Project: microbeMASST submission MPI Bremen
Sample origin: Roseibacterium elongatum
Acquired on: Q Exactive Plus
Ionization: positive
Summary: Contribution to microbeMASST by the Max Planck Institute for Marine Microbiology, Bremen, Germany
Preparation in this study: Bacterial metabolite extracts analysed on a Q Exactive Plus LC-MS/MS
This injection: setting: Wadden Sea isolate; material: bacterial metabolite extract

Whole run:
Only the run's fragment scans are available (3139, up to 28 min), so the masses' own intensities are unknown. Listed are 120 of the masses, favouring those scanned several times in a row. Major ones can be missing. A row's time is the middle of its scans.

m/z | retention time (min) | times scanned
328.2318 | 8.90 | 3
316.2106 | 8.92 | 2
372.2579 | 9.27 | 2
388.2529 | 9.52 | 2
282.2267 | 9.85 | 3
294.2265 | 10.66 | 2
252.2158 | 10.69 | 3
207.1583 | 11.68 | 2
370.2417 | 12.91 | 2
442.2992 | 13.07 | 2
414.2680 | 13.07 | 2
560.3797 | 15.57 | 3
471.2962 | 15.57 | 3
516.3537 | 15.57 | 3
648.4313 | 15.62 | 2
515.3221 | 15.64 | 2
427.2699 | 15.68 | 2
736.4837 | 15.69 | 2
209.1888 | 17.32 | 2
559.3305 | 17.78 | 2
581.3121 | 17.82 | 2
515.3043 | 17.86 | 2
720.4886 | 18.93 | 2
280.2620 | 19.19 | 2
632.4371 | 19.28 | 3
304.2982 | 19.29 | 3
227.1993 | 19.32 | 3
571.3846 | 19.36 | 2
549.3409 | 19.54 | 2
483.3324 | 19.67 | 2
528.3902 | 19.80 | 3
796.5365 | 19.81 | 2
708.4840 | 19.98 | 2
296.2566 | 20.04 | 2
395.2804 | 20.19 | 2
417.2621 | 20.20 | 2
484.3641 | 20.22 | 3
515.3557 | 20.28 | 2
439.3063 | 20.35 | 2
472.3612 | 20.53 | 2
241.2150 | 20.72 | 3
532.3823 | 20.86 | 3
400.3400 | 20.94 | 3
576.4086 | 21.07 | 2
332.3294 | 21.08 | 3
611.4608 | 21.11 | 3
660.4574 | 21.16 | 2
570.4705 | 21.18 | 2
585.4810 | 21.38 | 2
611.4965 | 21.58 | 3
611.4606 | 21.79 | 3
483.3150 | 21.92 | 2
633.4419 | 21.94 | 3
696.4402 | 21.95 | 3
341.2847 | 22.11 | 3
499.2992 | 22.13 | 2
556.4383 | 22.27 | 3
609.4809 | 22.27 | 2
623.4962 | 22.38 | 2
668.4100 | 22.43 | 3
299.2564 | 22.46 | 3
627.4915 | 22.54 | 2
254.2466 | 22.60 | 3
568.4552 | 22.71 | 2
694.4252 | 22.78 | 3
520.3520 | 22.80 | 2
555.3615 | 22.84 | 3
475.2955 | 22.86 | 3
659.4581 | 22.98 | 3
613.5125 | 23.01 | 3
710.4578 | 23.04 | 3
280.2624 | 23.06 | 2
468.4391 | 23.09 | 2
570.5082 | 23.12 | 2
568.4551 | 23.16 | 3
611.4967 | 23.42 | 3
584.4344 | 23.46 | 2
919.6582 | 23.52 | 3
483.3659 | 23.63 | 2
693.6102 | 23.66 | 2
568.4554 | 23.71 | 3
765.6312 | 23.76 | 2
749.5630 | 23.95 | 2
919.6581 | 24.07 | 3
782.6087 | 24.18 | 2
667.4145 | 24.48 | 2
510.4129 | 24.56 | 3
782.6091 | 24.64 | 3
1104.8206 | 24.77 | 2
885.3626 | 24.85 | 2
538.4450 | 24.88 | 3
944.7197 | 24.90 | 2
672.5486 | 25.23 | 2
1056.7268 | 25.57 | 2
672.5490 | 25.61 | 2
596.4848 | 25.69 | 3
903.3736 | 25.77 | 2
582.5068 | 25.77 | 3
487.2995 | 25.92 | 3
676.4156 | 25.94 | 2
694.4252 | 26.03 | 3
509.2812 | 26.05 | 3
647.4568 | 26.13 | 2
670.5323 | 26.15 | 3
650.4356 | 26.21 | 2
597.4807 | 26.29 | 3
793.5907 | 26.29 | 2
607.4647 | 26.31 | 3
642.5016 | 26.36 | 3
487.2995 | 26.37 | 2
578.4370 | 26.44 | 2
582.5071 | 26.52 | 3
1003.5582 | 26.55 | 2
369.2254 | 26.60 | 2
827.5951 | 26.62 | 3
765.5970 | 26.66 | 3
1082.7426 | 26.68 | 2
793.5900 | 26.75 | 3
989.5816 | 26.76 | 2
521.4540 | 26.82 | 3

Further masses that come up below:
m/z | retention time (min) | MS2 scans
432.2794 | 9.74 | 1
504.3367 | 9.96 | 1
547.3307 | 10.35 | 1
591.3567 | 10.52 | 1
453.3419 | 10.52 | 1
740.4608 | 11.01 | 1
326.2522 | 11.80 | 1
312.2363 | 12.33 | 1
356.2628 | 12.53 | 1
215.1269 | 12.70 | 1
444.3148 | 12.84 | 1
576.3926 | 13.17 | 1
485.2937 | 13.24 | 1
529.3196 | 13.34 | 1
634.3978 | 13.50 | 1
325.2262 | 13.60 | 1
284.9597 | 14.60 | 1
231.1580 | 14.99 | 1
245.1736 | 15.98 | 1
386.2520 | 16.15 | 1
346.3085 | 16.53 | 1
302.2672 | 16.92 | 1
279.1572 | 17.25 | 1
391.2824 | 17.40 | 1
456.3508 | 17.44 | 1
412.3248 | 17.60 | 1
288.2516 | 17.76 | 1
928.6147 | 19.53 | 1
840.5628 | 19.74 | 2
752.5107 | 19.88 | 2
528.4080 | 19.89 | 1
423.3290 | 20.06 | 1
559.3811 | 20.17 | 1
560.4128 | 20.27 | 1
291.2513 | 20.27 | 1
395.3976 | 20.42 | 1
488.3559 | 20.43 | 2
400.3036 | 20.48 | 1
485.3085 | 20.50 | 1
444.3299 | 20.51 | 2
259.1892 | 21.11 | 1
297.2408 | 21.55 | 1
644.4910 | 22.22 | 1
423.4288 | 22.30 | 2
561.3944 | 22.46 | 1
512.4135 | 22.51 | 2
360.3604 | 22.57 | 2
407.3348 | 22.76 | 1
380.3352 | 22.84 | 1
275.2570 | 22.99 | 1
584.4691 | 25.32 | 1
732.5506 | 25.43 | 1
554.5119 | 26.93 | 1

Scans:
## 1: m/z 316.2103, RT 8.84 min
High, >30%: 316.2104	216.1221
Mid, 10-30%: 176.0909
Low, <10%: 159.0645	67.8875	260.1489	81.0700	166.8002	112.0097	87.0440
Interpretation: Tentatively COC(=O)CCC(=O)OCCN1C(C)(C)CC(O)CC1(C)C (C16H29NO5, [M+H]+).
Fragment ions: 159.0645 C7H11O4+ loss of C9H19NO; 176.0909 C7H14NO4+ loss of C9H16O; 216.1221 C10H18NO4+ loss of C6H12O; 316.2104 precursor
Structure candidates for C16H29NO5 [M+H]+, most likely first: COC(=O)CCC(=O)OCCN1C(C)(C)CC(O)CC1(C)C: 63%; C=C(CC(=O)OC)OOCCN1C(C)(C)CC(O)CC1(C)C: 6%; COC(=O)CCC(=O)OCCN1C(C)(C)CCC(O)C1(C)C: 3%; something else: 28%

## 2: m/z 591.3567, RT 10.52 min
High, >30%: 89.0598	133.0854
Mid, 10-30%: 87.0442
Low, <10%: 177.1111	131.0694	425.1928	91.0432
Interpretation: Tentative: HO-PEG13-OH (C26H54O14, [M+H]+), OCCOCCOCCOCCOCCOCCOCCOCCOCCOCCOCCOCCOCCO, or a close isomer.
Fragment ions: 87.0442 C4H7O2+; 89.0598 C4H9O2+; 131.0694 C6H11O3+; 133.0854 C6H13O3+; 177.1111 C8H17O4+

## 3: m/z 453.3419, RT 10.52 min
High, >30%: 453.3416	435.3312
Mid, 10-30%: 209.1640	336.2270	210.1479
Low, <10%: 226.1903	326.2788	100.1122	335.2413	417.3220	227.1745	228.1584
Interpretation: Tentatively O=C1CCCCC(=O)NCCCCCCNC(=O)CCCCC(=O)NCCCCCCN1 (C24H44N4O4, [M+H]+).
Fragment ions: 100.1122 C6H14N+; 209.1640 C12H21N2O+; 210.1479 C12H20NO2+; 226.1903 C12H24N3O+; 326.2788 C18H36N3O2+ loss of C6H9NO2; 336.2270 C18H30N3O3+ loss of C6H15NO; 417.3220 C24H41N4O2+ loss of 2 H2O; 435.3312 C24H43N4O3+ loss of H2O; 453.3416 precursor
Structure candidates for C24H44N4O4 [M+H]+, most likely first: O=C1CCCCC(=O)NCCCCCCNC(=O)CCCCC(=O)NCCCCCCN1: 63%; O=C1CCCCCNC(=O)CCCCCNC(=O)CCCCCNC(=O)CCCCCN1: 8%; something else: 29%

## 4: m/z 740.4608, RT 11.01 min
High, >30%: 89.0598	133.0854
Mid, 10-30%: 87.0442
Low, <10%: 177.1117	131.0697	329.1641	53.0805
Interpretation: [M+NH4]+ of C32H66O17, probably HO-PEG16-OH, OCCOCCOCCOCCOCCOCCOCCOCCOCCOCCOCCOCCOCCOCCOCCOCCO.
Fragment ions: 87.0442 C4H7O2+; 89.0598 C4H9O2+ (*CCOCCO); 133.0854 C6H13O3+ (*CCOCCOCCO)
Structure candidates for C32H66O17 [M+NH4]+, most likely first: HO-PEG16-OH, OCCOCCOCCOCCOCCOCCOCCOCCOCCOCCOCCOCCOCCOCCOCCOCCO: 84%; something else: 16%

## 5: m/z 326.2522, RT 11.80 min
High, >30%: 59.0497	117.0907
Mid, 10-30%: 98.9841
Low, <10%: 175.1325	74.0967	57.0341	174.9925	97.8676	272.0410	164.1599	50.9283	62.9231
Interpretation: Tentatively PPG (5), CC(O)COC(C)COC(C)COC(C)COC(C)CO (C15H32O6, [M+NH4]+).
Fragment ions: 57.0341 C3H5O+; 59.0497 C3H7O+; 117.0907 C6H13O2+; 175.1325 C9H19O3+
Structure candidates for C15H32O6 [M+NH4]+, most likely first: PPG (5), CC(O)COC(C)COC(C)COC(C)COC(C)CO: 68%; OCCCOCCCOCCCOCCCOCCCO: 9%; CC(O)COCC(C)OC(C)COCC(C)OC(C)CO: 3%; something else: 20%

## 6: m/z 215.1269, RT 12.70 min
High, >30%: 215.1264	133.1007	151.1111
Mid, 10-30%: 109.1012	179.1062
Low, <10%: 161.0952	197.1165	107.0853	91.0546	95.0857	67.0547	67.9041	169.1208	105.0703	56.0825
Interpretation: A weak lead: FA 11:2;O2, C11H18O4, [M+H]+.
Fragment ions: 67.0547 C5H7+ loss of C6H12O4; 91.0546 C7H7+; 95.0857 C7H11+ loss of C4H8O4; 107.0853 C8H11+ loss of C3H8O4; 109.1012 C8H13+ loss of C3H6O4; 133.1007 C10H13+; 151.1111 C10H15O+ loss of CH2O2 + H2O; 161.0952 C11H13O+ loss of 3 H2O; 179.1062 C11H15O2+ loss of 2 H2O; 197.1165 C11H17O3+ loss of H2O; 215.1264 precursor

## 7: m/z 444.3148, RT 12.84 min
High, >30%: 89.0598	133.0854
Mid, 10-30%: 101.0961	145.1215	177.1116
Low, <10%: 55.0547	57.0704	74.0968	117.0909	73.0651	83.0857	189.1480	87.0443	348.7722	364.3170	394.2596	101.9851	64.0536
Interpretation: Tentatively CCCCOCCOCCOCCOCCOCCOCCOCCOCCO (C20H42O9, [M+NH4]+). Likely class: Organooxygen compounds.
Fragment ions: 55.0547 C4H7+; 57.0704 C4H9+; 73.0651 C4H9O+; 89.0598 C4H9O2+; 101.0961 C6H13O+; 117.0909 C6H13O2+; 133.0854 C6H13O3+; 145.1215 C8H17O2+; 177.1116 C8H17O4+
Structure candidates for C20H42O9 [M+NH4]+, most likely first: CCCCOCCOCCOCCOCCOCCOCCOCCOCCO: 64%; something else: 36%

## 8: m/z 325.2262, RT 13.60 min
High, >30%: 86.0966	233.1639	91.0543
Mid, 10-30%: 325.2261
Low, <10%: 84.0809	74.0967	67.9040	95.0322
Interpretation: Denatonium, CC[N+](CC)(CC(=O)Nc1c(C)cccc1C)Cc1ccccc1; C21H29N2O, [M]+. No standard was run. Likely class: Carboxylic acids and derivatives.
Fragment ions: 84.0809 C5H10N+; 86.0966 C5H12N+; 91.0543 C7H7+ benzyl/tropylium; 233.1639 C14H21N2O+ loss of C7H8; 325.2261 precursor
Structure candidates for C21H29N2O [M]+, most likely first: Denatonium, CC[N+](CC)(CC(=O)Nc1c(C)cccc1C)Cc1ccccc1: 90%; something else: 10%

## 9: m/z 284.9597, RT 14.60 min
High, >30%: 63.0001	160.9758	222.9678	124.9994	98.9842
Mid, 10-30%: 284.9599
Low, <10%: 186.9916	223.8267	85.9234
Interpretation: C6H12Cl3O4P, seen as [M+H]+. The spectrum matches Tris(2-chloroethyl) phosphate, O=P(OCCCl)(OCCCl)OCCCl (MSI level 2).

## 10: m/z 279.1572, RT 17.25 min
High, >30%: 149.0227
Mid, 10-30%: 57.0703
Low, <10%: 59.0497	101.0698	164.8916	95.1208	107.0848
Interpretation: Tentatively Diisobutyl phthalate, CC(C)COC(=O)c1ccccc1C(=O)OCC(C)C or a related isomer (C16H22O4, [M+H]+).
Fragment ions: 57.0703 C4H9+; 149.0227 C8H5O3+ loss of C8H18O

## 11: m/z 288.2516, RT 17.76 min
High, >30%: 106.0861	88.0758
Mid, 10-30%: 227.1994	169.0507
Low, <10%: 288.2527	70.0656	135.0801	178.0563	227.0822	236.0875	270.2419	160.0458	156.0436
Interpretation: C16H33NO3, seen as [M+H]+. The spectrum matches Lauryl diethanolamide, O=C(CCCCCCCCCCC)N(CCO)CCO (MSI level 2). Chain isomers are possible.
Fragment ions: 70.0656 C4H8N+; 88.0758 C4H10NO+; 106.0861 C4H12NO2+ loss of C12H22O; 227.1994 C14H27O2+ loss of C2H7NO; 270.2419 C16H32NO2+ loss of H2O; 288.2527 precursor

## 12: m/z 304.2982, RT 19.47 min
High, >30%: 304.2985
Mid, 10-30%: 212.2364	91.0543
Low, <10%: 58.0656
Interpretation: [M]+ of C21H38N; probably Benzododecinium, CCCCCCCCCCCC[N+](C)(C)Cc1ccccc1 or a near isomer. Likely class: Benzene and substituted derivatives.
Fragment ions: 58.0656 C3H8N+; 91.0543 C7H7+; 212.2364 C14H30N+ loss of C7H8; 304.2985 precursor

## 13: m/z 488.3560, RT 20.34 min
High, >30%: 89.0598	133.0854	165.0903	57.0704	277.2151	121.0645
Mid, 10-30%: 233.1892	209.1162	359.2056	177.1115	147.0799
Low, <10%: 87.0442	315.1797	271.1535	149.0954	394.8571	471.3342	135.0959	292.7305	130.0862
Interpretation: [M+NH4]+ of C26H46O7, probably CC(C)(C)CC(C)(C)c1ccc(OCCOCCOCCOCCOCCOCCO)cc1.
Fragment ions: 57.0704 C4H9+ (*C(C)(C)C); 87.0442 C4H7O2+; 121.0645 C8H9O+; 147.0799 C10H11O+; 165.0903 C10H13O2+; 209.1162 C12H17O3+; 233.1892 C16H25O+ (*CCOc1ccc(C(C)(C)CC(C)(C)C)cc1); 359.2056 C18H31O7+ (*c1ccc(OCCOCCOCCOCCOCCOCCO)cc1)
Structure candidates for C26H46O7 [M+NH4]+, most likely first: CC(C)(C)CC(C)(C)c1ccc(OCCOCCOCCOCCOCCOCCO)cc1: 78%; something else: 22%

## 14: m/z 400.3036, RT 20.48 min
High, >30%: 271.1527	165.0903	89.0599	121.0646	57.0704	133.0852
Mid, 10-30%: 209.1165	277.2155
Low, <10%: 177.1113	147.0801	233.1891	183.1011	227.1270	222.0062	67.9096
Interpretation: [M+NH4]+ of C22H38O5, probably Triton X-45(n=4), CC(C)(C)CC(C)(C)c1ccc(OCCOCCOCCOCCO)cc1.
Fragment ions: 57.0704 C4H9+ (*C(C)(C)C); 121.0646 C8H9O+; 147.0801 C10H11O+; 165.0903 C10H13O2+; 183.1011 C10H15O3+; 209.1165 C12H17O3+; 271.1527 C14H23O5+ (*c1ccc(OCCOCCOCCOCCO)cc1)
Structure candidates for C22H38O5 [M+NH4]+, most likely first: Triton X-45(n=4), CC(C)(C)CC(C)(C)c1ccc(OCCOCCOCCOCCO)cc1: 80%; something else: 20%

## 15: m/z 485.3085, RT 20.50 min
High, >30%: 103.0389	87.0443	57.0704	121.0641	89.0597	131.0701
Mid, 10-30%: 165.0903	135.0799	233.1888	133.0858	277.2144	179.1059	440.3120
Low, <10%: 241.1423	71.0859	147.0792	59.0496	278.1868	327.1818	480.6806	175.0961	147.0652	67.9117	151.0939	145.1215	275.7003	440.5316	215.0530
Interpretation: Tentatively CCCCCCCCc1ccc(OCCOCCOCCOCCOCCOCC(=O)O)cc1 or a related isomer (C26H44O8, [M+H]+).
Fragment ions: 57.0704 C4H9+; 71.0859 C5H11+; 87.0443 C4H7O2+; 89.0597 C4H9O2+; 103.0389 C4H7O3+; 121.0641 C8H9O+; 131.0701 C6H11O3+; 133.0858 C6H13O3+; 135.0799 C9H11O+; 165.0903 C10H13O2+; 179.1059 C11H15O2+; 233.1888 C16H25O+; 241.1423 C13H21O4+; 440.3120 C25H44O6+•

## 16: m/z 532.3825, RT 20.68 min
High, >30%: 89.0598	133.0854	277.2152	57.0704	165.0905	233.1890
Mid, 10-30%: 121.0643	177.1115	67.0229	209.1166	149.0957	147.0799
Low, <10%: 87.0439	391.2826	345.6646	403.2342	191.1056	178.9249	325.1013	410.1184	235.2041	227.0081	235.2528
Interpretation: [M+NH4]+ of C28H50O8, probably CC(C)(C)CC(C)(C)c1ccc(OCCOCCOCCOCCOCCOCCOCCO)cc1.
Fragment ions: 57.0704 C4H9+ (*C(C)(C)C); 87.0439 C4H7O2+; 121.0643 C8H9O+; 147.0799 C10H11O+; 149.0957 C10H13O+; 165.0905 C10H13O2+; 209.1166 C12H17O3+; 233.1890 C16H25O+ (*CCOc1ccc(C(C)(C)CC(C)(C)C)cc1); 277.2152 C18H29O2+ (*CCOCCOc1ccc(C(C)(C)CC(C)(C)C)cc1)
Structure candidates for C28H50O8 [M+NH4]+, most likely first: CC(C)(C)CC(C)(C)c1ccc(OCCOCCOCCOCCOCCOCCOCCO)cc1: 78%; something else: 22%

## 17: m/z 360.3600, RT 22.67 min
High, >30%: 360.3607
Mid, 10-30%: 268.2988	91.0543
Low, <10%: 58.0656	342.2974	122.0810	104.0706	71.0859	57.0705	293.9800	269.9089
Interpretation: [M]+ of C25H46N: Cetalkonium, CCCCCCCCCCCCCCCC[N+](C)(C)Cc1ccccc1, or an isomer much like it. Likely class: Benzene and substituted derivatives.
Fragment ions: 58.0656 C3H8N+; 71.0859 C5H11+; 91.0543 C7H7+; 268.2988 C18H38N+ loss of C7H8; 360.3607 precursor

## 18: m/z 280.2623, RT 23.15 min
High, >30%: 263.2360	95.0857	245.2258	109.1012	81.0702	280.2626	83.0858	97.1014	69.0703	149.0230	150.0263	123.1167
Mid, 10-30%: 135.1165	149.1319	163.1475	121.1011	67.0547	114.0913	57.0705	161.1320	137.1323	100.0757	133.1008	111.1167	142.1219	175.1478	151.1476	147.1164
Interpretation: A weak lead: FA 18:2 amide, C18H33NO, [M+H]+.
Fragment ions: 57.0705 C4H9+; 67.0547 C5H7+; 69.0703 C5H9+; 81.0702 C6H9+ loss of C12H25NO; 83.0858 C6H11+ loss of C12H23NO; 95.0857 C7H11+ loss of C11H23NO; 97.1014 C7H13+ loss of C11H21NO; 100.0757 C5H10NO+ loss of C13H24; 109.1012 C8H13+ loss of C10H21NO; 111.1167 C8H15+ loss of C10H19NO; 114.0913 C6H12NO+ loss of C12H22; 121.1011 C9H13+ loss of C9H21NO; 133.1008 C10H13+; 135.1165 C10H15+ loss of C8H19NO; 137.1323 C10H17+ loss of C8H17NO; 142.1219 C8H16NO+ loss of C10H18; 147.1164 C11H15+; 149.1319 C11H17+ loss of C7H17NO; 151.1476 C11H19+ loss of C7H15NO; 163.1475 C12H19+ loss of C6H15NO; 245.2258 C18H29+ loss of H2O + NH3; 263.2360 C18H31O+ loss of NH3; 280.2626 precursor

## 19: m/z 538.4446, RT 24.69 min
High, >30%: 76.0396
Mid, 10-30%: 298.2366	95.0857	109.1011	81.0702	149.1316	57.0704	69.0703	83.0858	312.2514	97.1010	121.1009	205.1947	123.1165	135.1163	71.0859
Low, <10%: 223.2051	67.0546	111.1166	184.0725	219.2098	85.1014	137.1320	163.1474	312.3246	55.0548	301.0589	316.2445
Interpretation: Tentatively CCCCCC=CCCCCCCCC(=O)OC(CCCCCCC)CCCCCCC(=O)NCC(=O)O or a related isomer (C32H59NO5, [M+H]+).
Fragment ions: 57.0704 C4H9+; 67.0546 C5H7+; 69.0703 C5H9+; 71.0859 C5H11+; 76.0396 C2H6NO2+; 81.0702 C6H9+; 83.0858 C6H11+; 95.0857 C7H11+; 97.1010 C7H13+; 109.1011 C8H13+; 111.1166 C8H15+; 121.1009 C9H13+; 135.1163 C10H15+; 149.1316 C11H17+; 205.1947 C15H25+; 219.2098 C16H27+; 223.2051 C15H27O+; 298.2366 C17H32NO3+

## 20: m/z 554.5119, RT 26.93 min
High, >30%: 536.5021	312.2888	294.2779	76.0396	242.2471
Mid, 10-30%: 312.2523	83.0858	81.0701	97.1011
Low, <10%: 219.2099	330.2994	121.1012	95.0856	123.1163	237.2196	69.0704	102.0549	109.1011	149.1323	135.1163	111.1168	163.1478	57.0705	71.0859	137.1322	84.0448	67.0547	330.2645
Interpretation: Likely the lipid Cer 34:1;O3 (C34H67NO4, [M+H]+).
Fragment ions: 57.0705 C4H9+; 69.0704 C5H9+; 76.0396 C2H6NO2+; 81.0701 C6H9+; 83.0858 C6H11+; 95.0856 C7H11+; 97.1011 C7H13+; 102.0549 C4H8NO2+; 109.1011 C8H13+; 111.1168 C8H15+; 121.1012 C9H13+; 135.1163 C10H15+; 149.1323 C11H17+; 163.1478 C12H19+; 219.2099 C16H27+; 242.2471 C15H32NO+; 294.2779 C19H36NO+; 312.2523 C18H34NO3+; 312.2888 C19H38NO2+; 330.2994 C19H40NO3+; 536.5021 C34H66NO3+ loss of H2O

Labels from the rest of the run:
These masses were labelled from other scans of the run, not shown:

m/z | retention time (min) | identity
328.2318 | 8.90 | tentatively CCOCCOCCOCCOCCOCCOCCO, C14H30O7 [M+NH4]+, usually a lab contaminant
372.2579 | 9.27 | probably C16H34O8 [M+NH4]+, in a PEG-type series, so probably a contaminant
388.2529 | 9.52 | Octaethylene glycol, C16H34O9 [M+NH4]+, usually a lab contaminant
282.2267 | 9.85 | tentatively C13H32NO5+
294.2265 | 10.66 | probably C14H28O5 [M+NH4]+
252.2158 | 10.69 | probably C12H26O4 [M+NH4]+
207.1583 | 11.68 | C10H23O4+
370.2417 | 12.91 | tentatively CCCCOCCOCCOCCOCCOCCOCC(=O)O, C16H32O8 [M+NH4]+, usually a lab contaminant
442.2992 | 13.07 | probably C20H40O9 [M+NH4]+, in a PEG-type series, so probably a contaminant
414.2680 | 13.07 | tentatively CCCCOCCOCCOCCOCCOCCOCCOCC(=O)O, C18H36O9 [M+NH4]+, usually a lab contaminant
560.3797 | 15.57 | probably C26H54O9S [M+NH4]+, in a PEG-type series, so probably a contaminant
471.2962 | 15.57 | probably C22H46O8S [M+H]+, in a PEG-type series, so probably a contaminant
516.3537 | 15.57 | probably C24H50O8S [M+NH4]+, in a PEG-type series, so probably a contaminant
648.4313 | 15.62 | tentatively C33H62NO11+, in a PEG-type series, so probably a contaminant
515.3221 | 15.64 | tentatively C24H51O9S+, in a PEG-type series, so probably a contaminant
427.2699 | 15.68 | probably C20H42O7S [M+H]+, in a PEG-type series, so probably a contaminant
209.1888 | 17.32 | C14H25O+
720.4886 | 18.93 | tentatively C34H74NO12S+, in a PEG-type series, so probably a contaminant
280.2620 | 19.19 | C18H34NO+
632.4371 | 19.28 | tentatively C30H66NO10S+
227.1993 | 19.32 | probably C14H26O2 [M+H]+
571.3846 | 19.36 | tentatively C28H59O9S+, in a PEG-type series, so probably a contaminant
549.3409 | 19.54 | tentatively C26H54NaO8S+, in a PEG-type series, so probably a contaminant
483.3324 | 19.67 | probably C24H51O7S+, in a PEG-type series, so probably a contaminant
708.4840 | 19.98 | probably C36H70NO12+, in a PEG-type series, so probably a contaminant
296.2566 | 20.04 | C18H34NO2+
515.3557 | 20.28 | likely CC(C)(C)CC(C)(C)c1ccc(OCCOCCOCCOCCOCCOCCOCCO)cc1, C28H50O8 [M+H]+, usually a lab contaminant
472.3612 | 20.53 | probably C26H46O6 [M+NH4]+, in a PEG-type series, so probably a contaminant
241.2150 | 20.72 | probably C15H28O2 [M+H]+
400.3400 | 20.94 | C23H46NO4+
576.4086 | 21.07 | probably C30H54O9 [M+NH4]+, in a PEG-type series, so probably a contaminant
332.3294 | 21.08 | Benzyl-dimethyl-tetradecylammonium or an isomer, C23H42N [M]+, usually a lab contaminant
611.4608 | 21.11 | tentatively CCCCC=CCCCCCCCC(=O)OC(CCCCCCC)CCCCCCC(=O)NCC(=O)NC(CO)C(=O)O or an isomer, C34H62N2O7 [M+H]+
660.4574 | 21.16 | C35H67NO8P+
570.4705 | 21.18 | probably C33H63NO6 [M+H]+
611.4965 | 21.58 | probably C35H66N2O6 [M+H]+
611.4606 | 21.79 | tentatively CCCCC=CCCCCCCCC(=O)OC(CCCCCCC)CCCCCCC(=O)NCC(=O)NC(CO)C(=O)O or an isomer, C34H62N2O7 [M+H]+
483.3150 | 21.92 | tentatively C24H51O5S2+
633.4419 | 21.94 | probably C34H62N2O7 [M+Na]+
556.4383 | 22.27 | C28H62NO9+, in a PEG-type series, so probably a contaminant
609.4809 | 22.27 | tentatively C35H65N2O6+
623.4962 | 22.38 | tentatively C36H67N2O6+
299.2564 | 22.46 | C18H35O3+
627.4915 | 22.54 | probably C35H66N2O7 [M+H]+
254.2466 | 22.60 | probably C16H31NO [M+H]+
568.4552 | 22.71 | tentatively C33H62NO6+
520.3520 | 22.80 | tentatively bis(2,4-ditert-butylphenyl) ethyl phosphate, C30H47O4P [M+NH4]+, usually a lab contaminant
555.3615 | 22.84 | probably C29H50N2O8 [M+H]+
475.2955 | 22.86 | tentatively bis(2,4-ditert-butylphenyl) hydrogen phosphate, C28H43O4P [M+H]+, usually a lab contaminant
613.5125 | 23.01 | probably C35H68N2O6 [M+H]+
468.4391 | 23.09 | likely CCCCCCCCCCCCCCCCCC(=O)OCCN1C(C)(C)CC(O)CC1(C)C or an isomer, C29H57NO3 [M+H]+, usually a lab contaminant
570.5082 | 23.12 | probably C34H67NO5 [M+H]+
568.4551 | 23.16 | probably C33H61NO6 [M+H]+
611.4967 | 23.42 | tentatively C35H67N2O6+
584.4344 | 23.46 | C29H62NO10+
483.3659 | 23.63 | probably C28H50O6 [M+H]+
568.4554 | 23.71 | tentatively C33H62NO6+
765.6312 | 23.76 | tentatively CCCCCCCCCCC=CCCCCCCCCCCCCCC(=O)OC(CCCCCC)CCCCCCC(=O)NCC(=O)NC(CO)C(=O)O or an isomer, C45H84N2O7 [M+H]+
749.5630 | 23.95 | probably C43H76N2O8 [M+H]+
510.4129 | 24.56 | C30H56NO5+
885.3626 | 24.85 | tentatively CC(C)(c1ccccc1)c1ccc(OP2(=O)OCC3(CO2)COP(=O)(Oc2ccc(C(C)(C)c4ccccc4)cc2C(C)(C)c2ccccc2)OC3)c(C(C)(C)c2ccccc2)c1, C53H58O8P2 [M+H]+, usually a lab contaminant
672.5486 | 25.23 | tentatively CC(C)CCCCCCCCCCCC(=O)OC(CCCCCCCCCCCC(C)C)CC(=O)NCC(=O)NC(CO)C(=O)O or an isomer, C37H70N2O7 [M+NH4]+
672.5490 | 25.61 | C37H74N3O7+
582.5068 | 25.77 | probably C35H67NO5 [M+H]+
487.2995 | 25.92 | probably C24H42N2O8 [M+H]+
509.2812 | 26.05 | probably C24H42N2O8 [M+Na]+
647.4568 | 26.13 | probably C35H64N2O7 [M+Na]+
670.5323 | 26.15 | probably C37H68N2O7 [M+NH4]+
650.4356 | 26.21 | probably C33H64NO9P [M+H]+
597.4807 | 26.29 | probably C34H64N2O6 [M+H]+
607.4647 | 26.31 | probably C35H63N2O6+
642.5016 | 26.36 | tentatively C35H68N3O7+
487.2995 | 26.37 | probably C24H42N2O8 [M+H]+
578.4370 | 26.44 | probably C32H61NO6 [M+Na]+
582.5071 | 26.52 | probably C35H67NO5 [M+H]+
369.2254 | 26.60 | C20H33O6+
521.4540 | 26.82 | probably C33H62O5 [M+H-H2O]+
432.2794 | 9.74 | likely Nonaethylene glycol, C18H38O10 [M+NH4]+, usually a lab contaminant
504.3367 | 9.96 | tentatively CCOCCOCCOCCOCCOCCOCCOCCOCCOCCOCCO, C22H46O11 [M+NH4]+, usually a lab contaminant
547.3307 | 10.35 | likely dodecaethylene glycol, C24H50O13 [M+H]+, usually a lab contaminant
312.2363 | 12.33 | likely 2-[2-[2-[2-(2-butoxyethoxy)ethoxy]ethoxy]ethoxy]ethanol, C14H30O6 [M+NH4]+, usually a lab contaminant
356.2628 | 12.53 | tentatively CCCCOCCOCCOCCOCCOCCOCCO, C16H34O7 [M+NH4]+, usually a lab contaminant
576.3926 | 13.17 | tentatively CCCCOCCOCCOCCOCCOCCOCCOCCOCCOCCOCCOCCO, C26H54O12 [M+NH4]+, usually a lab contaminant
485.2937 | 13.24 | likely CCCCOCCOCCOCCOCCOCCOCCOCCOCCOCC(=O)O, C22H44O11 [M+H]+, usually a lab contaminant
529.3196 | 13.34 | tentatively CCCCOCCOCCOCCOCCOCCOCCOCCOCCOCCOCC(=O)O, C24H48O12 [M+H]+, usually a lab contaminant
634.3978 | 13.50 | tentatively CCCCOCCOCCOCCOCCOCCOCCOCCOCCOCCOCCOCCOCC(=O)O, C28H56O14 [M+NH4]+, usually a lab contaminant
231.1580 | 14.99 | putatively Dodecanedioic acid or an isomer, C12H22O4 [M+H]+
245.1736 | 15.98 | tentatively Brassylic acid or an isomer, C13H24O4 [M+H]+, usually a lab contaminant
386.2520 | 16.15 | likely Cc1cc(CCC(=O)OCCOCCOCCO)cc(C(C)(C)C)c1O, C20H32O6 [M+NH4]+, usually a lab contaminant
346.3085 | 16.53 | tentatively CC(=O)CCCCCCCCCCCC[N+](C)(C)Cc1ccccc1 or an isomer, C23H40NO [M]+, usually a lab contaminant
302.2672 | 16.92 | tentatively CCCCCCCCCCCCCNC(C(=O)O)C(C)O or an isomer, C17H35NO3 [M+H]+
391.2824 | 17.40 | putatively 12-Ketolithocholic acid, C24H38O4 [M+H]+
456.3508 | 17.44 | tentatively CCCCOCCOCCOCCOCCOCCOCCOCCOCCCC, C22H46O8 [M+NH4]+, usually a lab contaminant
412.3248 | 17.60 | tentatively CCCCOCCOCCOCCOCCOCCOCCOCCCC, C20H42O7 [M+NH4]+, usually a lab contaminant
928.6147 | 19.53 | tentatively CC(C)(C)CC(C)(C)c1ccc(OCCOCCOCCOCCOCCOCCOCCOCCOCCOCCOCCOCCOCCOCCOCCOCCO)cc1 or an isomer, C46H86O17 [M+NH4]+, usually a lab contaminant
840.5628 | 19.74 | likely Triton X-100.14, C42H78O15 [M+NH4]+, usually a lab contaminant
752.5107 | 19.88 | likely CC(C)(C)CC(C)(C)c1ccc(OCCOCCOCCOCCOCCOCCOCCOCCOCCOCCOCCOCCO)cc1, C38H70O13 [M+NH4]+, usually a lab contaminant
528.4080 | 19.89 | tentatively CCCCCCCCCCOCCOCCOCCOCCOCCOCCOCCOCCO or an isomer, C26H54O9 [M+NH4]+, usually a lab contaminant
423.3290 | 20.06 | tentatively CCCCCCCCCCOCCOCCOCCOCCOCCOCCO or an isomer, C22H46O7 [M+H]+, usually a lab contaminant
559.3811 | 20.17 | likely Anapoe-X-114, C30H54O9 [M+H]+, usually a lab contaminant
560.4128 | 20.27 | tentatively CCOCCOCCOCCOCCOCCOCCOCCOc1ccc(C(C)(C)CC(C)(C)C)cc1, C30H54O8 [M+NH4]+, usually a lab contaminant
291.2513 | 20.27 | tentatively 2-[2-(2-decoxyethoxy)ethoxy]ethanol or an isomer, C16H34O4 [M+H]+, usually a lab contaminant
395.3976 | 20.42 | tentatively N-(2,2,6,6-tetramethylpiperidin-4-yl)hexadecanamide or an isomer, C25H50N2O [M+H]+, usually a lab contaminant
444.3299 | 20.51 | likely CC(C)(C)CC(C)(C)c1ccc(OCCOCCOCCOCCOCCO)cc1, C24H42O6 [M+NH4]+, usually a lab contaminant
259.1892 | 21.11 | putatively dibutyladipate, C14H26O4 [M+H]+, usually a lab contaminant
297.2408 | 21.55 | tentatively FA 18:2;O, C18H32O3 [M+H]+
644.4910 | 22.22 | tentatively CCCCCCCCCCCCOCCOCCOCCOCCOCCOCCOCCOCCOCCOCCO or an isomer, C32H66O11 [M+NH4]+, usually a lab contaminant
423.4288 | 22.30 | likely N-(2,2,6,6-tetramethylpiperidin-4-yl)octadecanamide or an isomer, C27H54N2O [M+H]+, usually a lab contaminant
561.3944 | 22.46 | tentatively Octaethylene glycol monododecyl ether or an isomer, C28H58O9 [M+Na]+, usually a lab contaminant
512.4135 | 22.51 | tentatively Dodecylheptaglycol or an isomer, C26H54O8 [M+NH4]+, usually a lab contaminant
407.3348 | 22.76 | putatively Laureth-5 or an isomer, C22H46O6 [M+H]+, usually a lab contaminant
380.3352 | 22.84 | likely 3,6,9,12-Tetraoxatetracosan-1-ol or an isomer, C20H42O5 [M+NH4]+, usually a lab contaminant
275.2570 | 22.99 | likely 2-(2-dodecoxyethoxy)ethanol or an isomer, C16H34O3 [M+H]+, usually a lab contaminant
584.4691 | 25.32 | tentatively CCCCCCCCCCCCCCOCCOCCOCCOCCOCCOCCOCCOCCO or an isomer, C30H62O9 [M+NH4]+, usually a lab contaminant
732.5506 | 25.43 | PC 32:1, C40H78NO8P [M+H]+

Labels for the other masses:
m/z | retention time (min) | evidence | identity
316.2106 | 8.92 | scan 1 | tentatively COC(=O)CCC(=O)OCCN1C(C)(C)CC(O)CC1(C)C, C16H29NO5 [M+H]+, usually a lab contaminant
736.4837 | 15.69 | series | likely an ethoxylated polymer, one of a series 44.026 Da apart in neutral mass
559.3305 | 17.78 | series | likely an ethoxylated polymer, one of a series 44.026 Da apart in neutral mass
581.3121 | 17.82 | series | likely an ethoxylated polymer, one of a series 44.026 Da apart in neutral mass
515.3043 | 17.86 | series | likely an ethoxylated polymer, one of a series 44.026 Da apart in neutral mass
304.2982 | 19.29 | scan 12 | likely Benzododecinium or an isomer, C21H38N [M]+, usually a lab contaminant
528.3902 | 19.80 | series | likely an ethoxylated polymer, one of a series 44.026 Da apart in neutral mass
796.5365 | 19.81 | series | likely an ethoxylated polymer, one of a series 44.026 Da apart in neutral mass
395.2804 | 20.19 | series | likely an ethoxylated polymer, one of a series 44.026 Da apart in neutral mass
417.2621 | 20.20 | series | likely an ethoxylated polymer, one of a series 44.026 Da apart in neutral mass
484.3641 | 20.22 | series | likely an ethoxylated polymer, one of a series 44.026 Da apart in neutral mass
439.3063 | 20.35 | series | likely an ethoxylated polymer, one of a series 44.026 Da apart in neutral mass
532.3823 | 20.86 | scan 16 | likely CC(C)(C)CC(C)(C)c1ccc(OCCOCCOCCOCCOCCOCCOCCO)cc1, C28H50O8 [M+NH4]+, usually a lab contaminant
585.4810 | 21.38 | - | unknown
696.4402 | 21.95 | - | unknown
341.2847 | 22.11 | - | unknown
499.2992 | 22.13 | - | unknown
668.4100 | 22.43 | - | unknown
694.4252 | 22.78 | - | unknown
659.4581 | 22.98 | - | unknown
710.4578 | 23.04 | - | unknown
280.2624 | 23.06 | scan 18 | tentatively FA 18:2 amide, C18H33NO [M+H]+
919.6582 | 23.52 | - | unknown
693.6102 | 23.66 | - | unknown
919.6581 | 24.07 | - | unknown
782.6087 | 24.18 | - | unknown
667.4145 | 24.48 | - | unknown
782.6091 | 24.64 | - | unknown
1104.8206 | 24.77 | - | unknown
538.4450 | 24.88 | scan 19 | tentatively CCCCCC=CCCCCCCCC(=O)OC(CCCCCCC)CCCCCCC(=O)NCC(=O)O or an isomer, C32H59NO5 [M+H]+
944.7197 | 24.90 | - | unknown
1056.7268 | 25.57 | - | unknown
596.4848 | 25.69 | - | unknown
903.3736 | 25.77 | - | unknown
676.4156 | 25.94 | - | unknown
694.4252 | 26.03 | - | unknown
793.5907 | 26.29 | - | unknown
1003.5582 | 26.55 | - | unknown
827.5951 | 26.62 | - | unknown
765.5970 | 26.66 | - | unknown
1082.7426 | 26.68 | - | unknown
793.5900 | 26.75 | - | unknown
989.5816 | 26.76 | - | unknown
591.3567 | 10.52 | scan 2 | tentatively HO-PEG13-OH or an isomer, C26H54O14 [M+H]+, usually a lab contaminant
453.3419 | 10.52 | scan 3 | tentatively O=C1CCCCC(=O)NCCCCCCNC(=O)CCCCC(=O)NCCCCCCN1, C24H44N4O4 [M+H]+, usually a lab contaminant
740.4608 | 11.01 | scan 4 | likely HO-PEG16-OH, C32H66O17 [M+NH4]+, usually a lab contaminant
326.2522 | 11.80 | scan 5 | tentatively PPG (5), C15H32O6 [M+NH4]+, usually a lab contaminant
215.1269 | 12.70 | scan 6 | tentatively FA 11:2;O2, C11H18O4 [M+H]+
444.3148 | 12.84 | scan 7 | tentatively CCCCOCCOCCOCCOCCOCCOCCOCCOCCO, C20H42O9 [M+NH4]+, usually a lab contaminant
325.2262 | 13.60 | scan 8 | Denatonium, C21H29N2O [M]+, usually a lab contaminant
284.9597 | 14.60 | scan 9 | putatively Tris(2-chloroethyl) phosphate, C6H12Cl3O4P [M+H]+, usually a lab contaminant
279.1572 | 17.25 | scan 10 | tentatively Diisobutyl phthalate or an isomer, C16H22O4 [M+H]+, usually a lab contaminant
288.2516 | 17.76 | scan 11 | putatively Lauryl diethanolamide or an isomer, C16H33NO3 [M+H]+, usually a lab contaminant
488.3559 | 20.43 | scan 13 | likely CC(C)(C)CC(C)(C)c1ccc(OCCOCCOCCOCCOCCOCCO)cc1, C26H46O7 [M+NH4]+, usually a lab contaminant
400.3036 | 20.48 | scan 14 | likely Triton X-45(n=4), C22H38O5 [M+NH4]+, usually a lab contaminant
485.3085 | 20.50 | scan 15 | tentatively CCCCCCCCc1ccc(OCCOCCOCCOCCOCCOCC(=O)O)cc1 or an isomer, C26H44O8 [M+H]+, usually a lab contaminant
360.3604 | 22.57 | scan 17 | Cetalkonium or an isomer, C25H46N [M]+, usually a lab contaminant
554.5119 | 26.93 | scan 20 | likely Cer 34:1;O3, C34H67NO4 [M+H]+

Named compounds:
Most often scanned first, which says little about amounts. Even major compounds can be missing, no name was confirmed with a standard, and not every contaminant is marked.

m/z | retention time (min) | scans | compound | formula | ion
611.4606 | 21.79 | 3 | tentatively CCCCC=CCCCCCCCC(=O)OC(CCCCCCC)CCCCCCC(=O)NCC(=O)NC(CO)C(=O)O or an isomer | C34H62N2O7 | [M+H]+
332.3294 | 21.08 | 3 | Benzyl-dimethyl-tetradecylammonium or an isomer, usually a lab contaminant | C23H42N | [M]+
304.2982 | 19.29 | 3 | likely Benzododecinium or an isomer, usually a lab contaminant | C21H38N | [M]+
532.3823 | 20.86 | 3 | likely CC(C)(C)CC(C)(C)c1ccc(OCCOCCOCCOCCOCCOCCOCCO)cc1, usually a lab contaminant | C28H50O8 | [M+NH4]+
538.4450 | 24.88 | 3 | tentatively CCCCCC=CCCCCCCCC(=O)OC(CCCCCCC)CCCCCCC(=O)NCC(=O)O or an isomer | C32H59NO5 | [M+H]+
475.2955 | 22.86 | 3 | tentatively bis(2,4-ditert-butylphenyl) hydrogen phosphate, usually a lab contaminant | C28H43O4P | [M+H]+
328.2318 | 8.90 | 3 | tentatively CCOCCOCCOCCOCCOCCOCCO, usually a lab contaminant | C14H30O7 | [M+NH4]+
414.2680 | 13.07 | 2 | tentatively CCCCOCCOCCOCCOCCOCCOCCOCC(=O)O, usually a lab contaminant | C18H36O9 | [M+NH4]+
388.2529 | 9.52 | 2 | Octaethylene glycol, usually a lab contaminant | C16H34O9 | [M+NH4]+
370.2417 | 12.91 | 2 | tentatively CCCCOCCOCCOCCOCCOCCOCC(=O)O, usually a lab contaminant | C16H32O8 | [M+NH4]+
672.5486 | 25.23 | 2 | tentatively CC(C)CCCCCCCCCCCC(=O)OC(CCCCCCCCCCCC(C)C)CC(=O)NCC(=O)NC(CO)C(=O)O or an isomer | C37H70N2O7 | [M+NH4]+
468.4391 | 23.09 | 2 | likely CCCCCCCCCCCCCCCCCC(=O)OCCN1C(C)(C)CC(O)CC1(C)C or an isomer, usually a lab contaminant | C29H57NO3 | [M+H]+
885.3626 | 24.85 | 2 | tentatively CC(C)(c1ccccc1)c1ccc(OP2(=O)OCC3(CO2)COP(=O)(Oc2ccc(C(C)(C)c4ccccc4)cc2C(C)(C)c2ccccc2)OC3)c(C(C)(C)c2ccccc2)c1, usually a lab contaminant | C53H58O8P2 | [M+H]+
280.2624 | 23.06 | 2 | tentatively FA 18:2 amide | C18H33NO | [M+H]+
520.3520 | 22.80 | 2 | tentatively bis(2,4-ditert-butylphenyl) ethyl phosphate, usually a lab contaminant | C30H47O4P | [M+NH4]+
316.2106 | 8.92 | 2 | tentatively COC(=O)CCC(=O)OCCN1C(C)(C)CC(O)CC1(C)C, usually a lab contaminant | C16H29NO5 | [M+H]+
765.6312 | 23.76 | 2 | tentatively CCCCCCCCCCC=CCCCCCCCCCCCCCC(=O)OC(CCCCCC)CCCCCCC(=O)NCC(=O)NC(CO)C(=O)O or an isomer | C45H84N2O7 | [M+H]+
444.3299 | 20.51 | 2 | likely CC(C)(C)CC(C)(C)c1ccc(OCCOCCOCCOCCOCCO)cc1, usually a lab contaminant | C24H42O6 | [M+NH4]+
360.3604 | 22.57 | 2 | Cetalkonium or an isomer, usually a lab contaminant | C25H46N | [M]+
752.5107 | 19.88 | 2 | likely CC(C)(C)CC(C)(C)c1ccc(OCCOCCOCCOCCOCCOCCOCCOCCOCCOCCOCCOCCO)cc1, usually a lab contaminant | C38H70O13 | [M+NH4]+
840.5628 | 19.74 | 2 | likely Triton X-100.14, usually a lab contaminant | C42H78O15 | [M+NH4]+
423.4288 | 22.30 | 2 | likely N-(2,2,6,6-tetramethylpiperidin-4-yl)octadecanamide or an isomer, usually a lab contaminant | C27H54N2O | [M+H]+
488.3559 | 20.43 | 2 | likely CC(C)(C)CC(C)(C)c1ccc(OCCOCCOCCOCCOCCOCCO)cc1, usually a lab contaminant | C26H46O7 | [M+NH4]+
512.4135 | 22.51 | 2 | tentatively Dodecylheptaglycol or an isomer, usually a lab contaminant | C26H54O8 | [M+NH4]+
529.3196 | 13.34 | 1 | tentatively CCCCOCCOCCOCCOCCOCCOCCOCCOCCOCCOCC(=O)O, usually a lab contaminant | C24H48O12 | [M+H]+
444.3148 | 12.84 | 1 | tentatively CCCCOCCOCCOCCOCCOCCOCCOCCOCCO, usually a lab contaminant | C20H42O9 | [M+NH4]+
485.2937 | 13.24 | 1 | likely CCCCOCCOCCOCCOCCOCCOCCOCCOCCOCC(=O)O, usually a lab contaminant | C22H44O11 | [M+H]+
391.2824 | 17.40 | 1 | putatively 12-Ketolithocholic acid | C24H38O4 | [M+H]+
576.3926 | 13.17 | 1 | tentatively CCCCOCCOCCOCCOCCOCCOCCOCCOCCOCCOCCOCCO, usually a lab contaminant | C26H54O12 | [M+NH4]+
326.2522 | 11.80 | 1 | tentatively PPG (5), usually a lab contaminant | C15H32O6 | [M+NH4]+
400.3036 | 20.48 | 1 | likely Triton X-45(n=4), usually a lab contaminant | C22H38O5 | [M+NH4]+
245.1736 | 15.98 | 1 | tentatively Brassylic acid or an isomer, usually a lab contaminant | C13H24O4 | [M+H]+
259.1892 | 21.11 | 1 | putatively dibutyladipate, usually a lab contaminant | C14H26O4 | [M+H]+
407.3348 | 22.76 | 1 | putatively Laureth-5 or an isomer, usually a lab contaminant | C22H46O6 | [M+H]+
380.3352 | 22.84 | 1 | likely 3,6,9,12-Tetraoxatetracosan-1-ol or an isomer, usually a lab contaminant | C20H42O5 | [M+NH4]+
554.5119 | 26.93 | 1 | likely Cer 34:1;O3 | C34H67NO4 | [M+H]+
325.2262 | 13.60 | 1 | Denatonium, usually a lab contaminant | C21H29N2O | [M]+
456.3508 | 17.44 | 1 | tentatively CCCCOCCOCCOCCOCCOCCOCCOCCOCCCC, usually a lab contaminant | C22H46O8 | [M+NH4]+
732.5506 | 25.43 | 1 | PC 32:1 | C40H78NO8P | [M+H]+
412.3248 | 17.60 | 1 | tentatively CCCCOCCOCCOCCOCCOCCOCCOCCCC, usually a lab contaminant | C20H42O7 | [M+NH4]+
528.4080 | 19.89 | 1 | tentatively CCCCCCCCCCOCCOCCOCCOCCOCCOCCOCCOCCO or an isomer, usually a lab contaminant | C26H54O9 | [M+NH4]+
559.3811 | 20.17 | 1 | likely Anapoe-X-114, usually a lab contaminant | C30H54O9 | [M+H]+
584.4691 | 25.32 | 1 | tentatively CCCCCCCCCCCCCCOCCOCCOCCOCCOCCOCCOCCOCCO or an isomer, usually a lab contaminant | C30H62O9 | [M+NH4]+
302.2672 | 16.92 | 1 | tentatively CCCCCCCCCCCCCNC(C(=O)O)C(C)O or an isomer | C17H35NO3 | [M+H]+
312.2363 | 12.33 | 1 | likely 2-[2-[2-[2-(2-butoxyethoxy)ethoxy]ethoxy]ethoxy]ethanol, usually a lab contaminant | C14H30O6 | [M+NH4]+
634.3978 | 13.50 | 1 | tentatively CCCCOCCOCCOCCOCCOCCOCCOCCOCCOCCOCCOCCOCC(=O)O, usually a lab contaminant | C28H56O14 | [M+NH4]+
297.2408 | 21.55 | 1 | tentatively FA 18:2;O | C18H32O3 | [M+H]+
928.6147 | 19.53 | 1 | tentatively CC(C)(C)CC(C)(C)c1ccc(OCCOCCOCCOCCOCCOCCOCCOCCOCCOCCOCCOCCOCCOCCOCCOCCO)cc1 or an isomer, usually a lab contaminant | C46H86O17 | [M+NH4]+
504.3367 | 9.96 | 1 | tentatively CCOCCOCCOCCOCCOCCOCCOCCOCCOCCOCCO, usually a lab contaminant | C22H46O11 | [M+NH4]+
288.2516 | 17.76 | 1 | putatively Lauryl diethanolamide or an isomer, usually a lab contaminant | C16H33NO3 | [M+H]+
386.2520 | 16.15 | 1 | likely Cc1cc(CCC(=O)OCCOCCOCCO)cc(C(C)(C)C)c1O, usually a lab contaminant | C20H32O6 | [M+NH4]+
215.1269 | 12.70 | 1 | tentatively FA 11:2;O2 | C11H18O4 | [M+H]+
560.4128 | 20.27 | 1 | tentatively CCOCCOCCOCCOCCOCCOCCOCCOc1ccc(C(C)(C)CC(C)(C)C)cc1, usually a lab contaminant | C30H54O8 | [M+NH4]+
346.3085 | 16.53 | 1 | tentatively CC(=O)CCCCCCCCCCCC[N+](C)(C)Cc1ccccc1 or an isomer, usually a lab contaminant | C23H40NO | [M]+
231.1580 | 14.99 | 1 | putatively Dodecanedioic acid or an isomer | C12H22O4 | [M+H]+
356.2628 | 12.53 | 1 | tentatively CCCCOCCOCCOCCOCCOCCOCCO, usually a lab contaminant | C16H34O7 | [M+NH4]+
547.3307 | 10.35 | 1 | likely dodecaethylene glycol, usually a lab contaminant | C24H50O13 | [M+H]+
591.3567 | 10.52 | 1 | tentatively HO-PEG13-OH or an isomer, usually a lab contaminant | C26H54O14 | [M+H]+
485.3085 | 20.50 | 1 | tentatively CCCCCCCCc1ccc(OCCOCCOCCOCCOCCOCC(=O)O)cc1 or an isomer, usually a lab contaminant | C26H44O8 | [M+H]+
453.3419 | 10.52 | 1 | tentatively O=C1CCCCC(=O)NCCCCCCNC(=O)CCCCC(=O)NCCCCCCN1, usually a lab contaminant | C24H44N4O4 | [M+H]+
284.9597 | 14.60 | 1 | putatively Tris(2-chloroethyl) phosphate, usually a lab contaminant | C6H12Cl3O4P | [M+H]+
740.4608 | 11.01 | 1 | likely HO-PEG16-OH, usually a lab contaminant | C32H66O17 | [M+NH4]+
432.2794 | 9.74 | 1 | likely Nonaethylene glycol, usually a lab contaminant | C18H38O10 | [M+NH4]+
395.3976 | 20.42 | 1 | tentatively N-(2,2,6,6-tetramethylpiperidin-4-yl)hexadecanamide or an isomer, usually a lab contaminant | C25H50N2O | [M+H]+
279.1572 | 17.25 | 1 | tentatively Diisobutyl phthalate or an isomer, usually a lab contaminant | C16H22O4 | [M+H]+
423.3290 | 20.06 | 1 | tentatively CCCCCCCCCCOCCOCCOCCOCCOCCOCCO or an isomer, usually a lab contaminant | C22H46O7 | [M+H]+
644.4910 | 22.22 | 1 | tentatively CCCCCCCCCCCCOCCOCCOCCOCCOCCOCCOCCOCCOCCOCCO or an isomer, usually a lab contaminant | C32H66O11 | [M+NH4]+
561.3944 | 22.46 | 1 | tentatively Octaethylene glycol monododecyl ether or an isomer, usually a lab contaminant | C28H58O9 | [M+Na]+
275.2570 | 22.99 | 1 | likely 2-(2-dodecoxyethoxy)ethanol or an isomer, usually a lab contaminant | C16H34O3 | [M+H]+
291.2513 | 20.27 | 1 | tentatively 2-[2-(2-decoxyethoxy)ethoxy]ethanol or an isomer, usually a lab contaminant | C16H34O4 | [M+H]+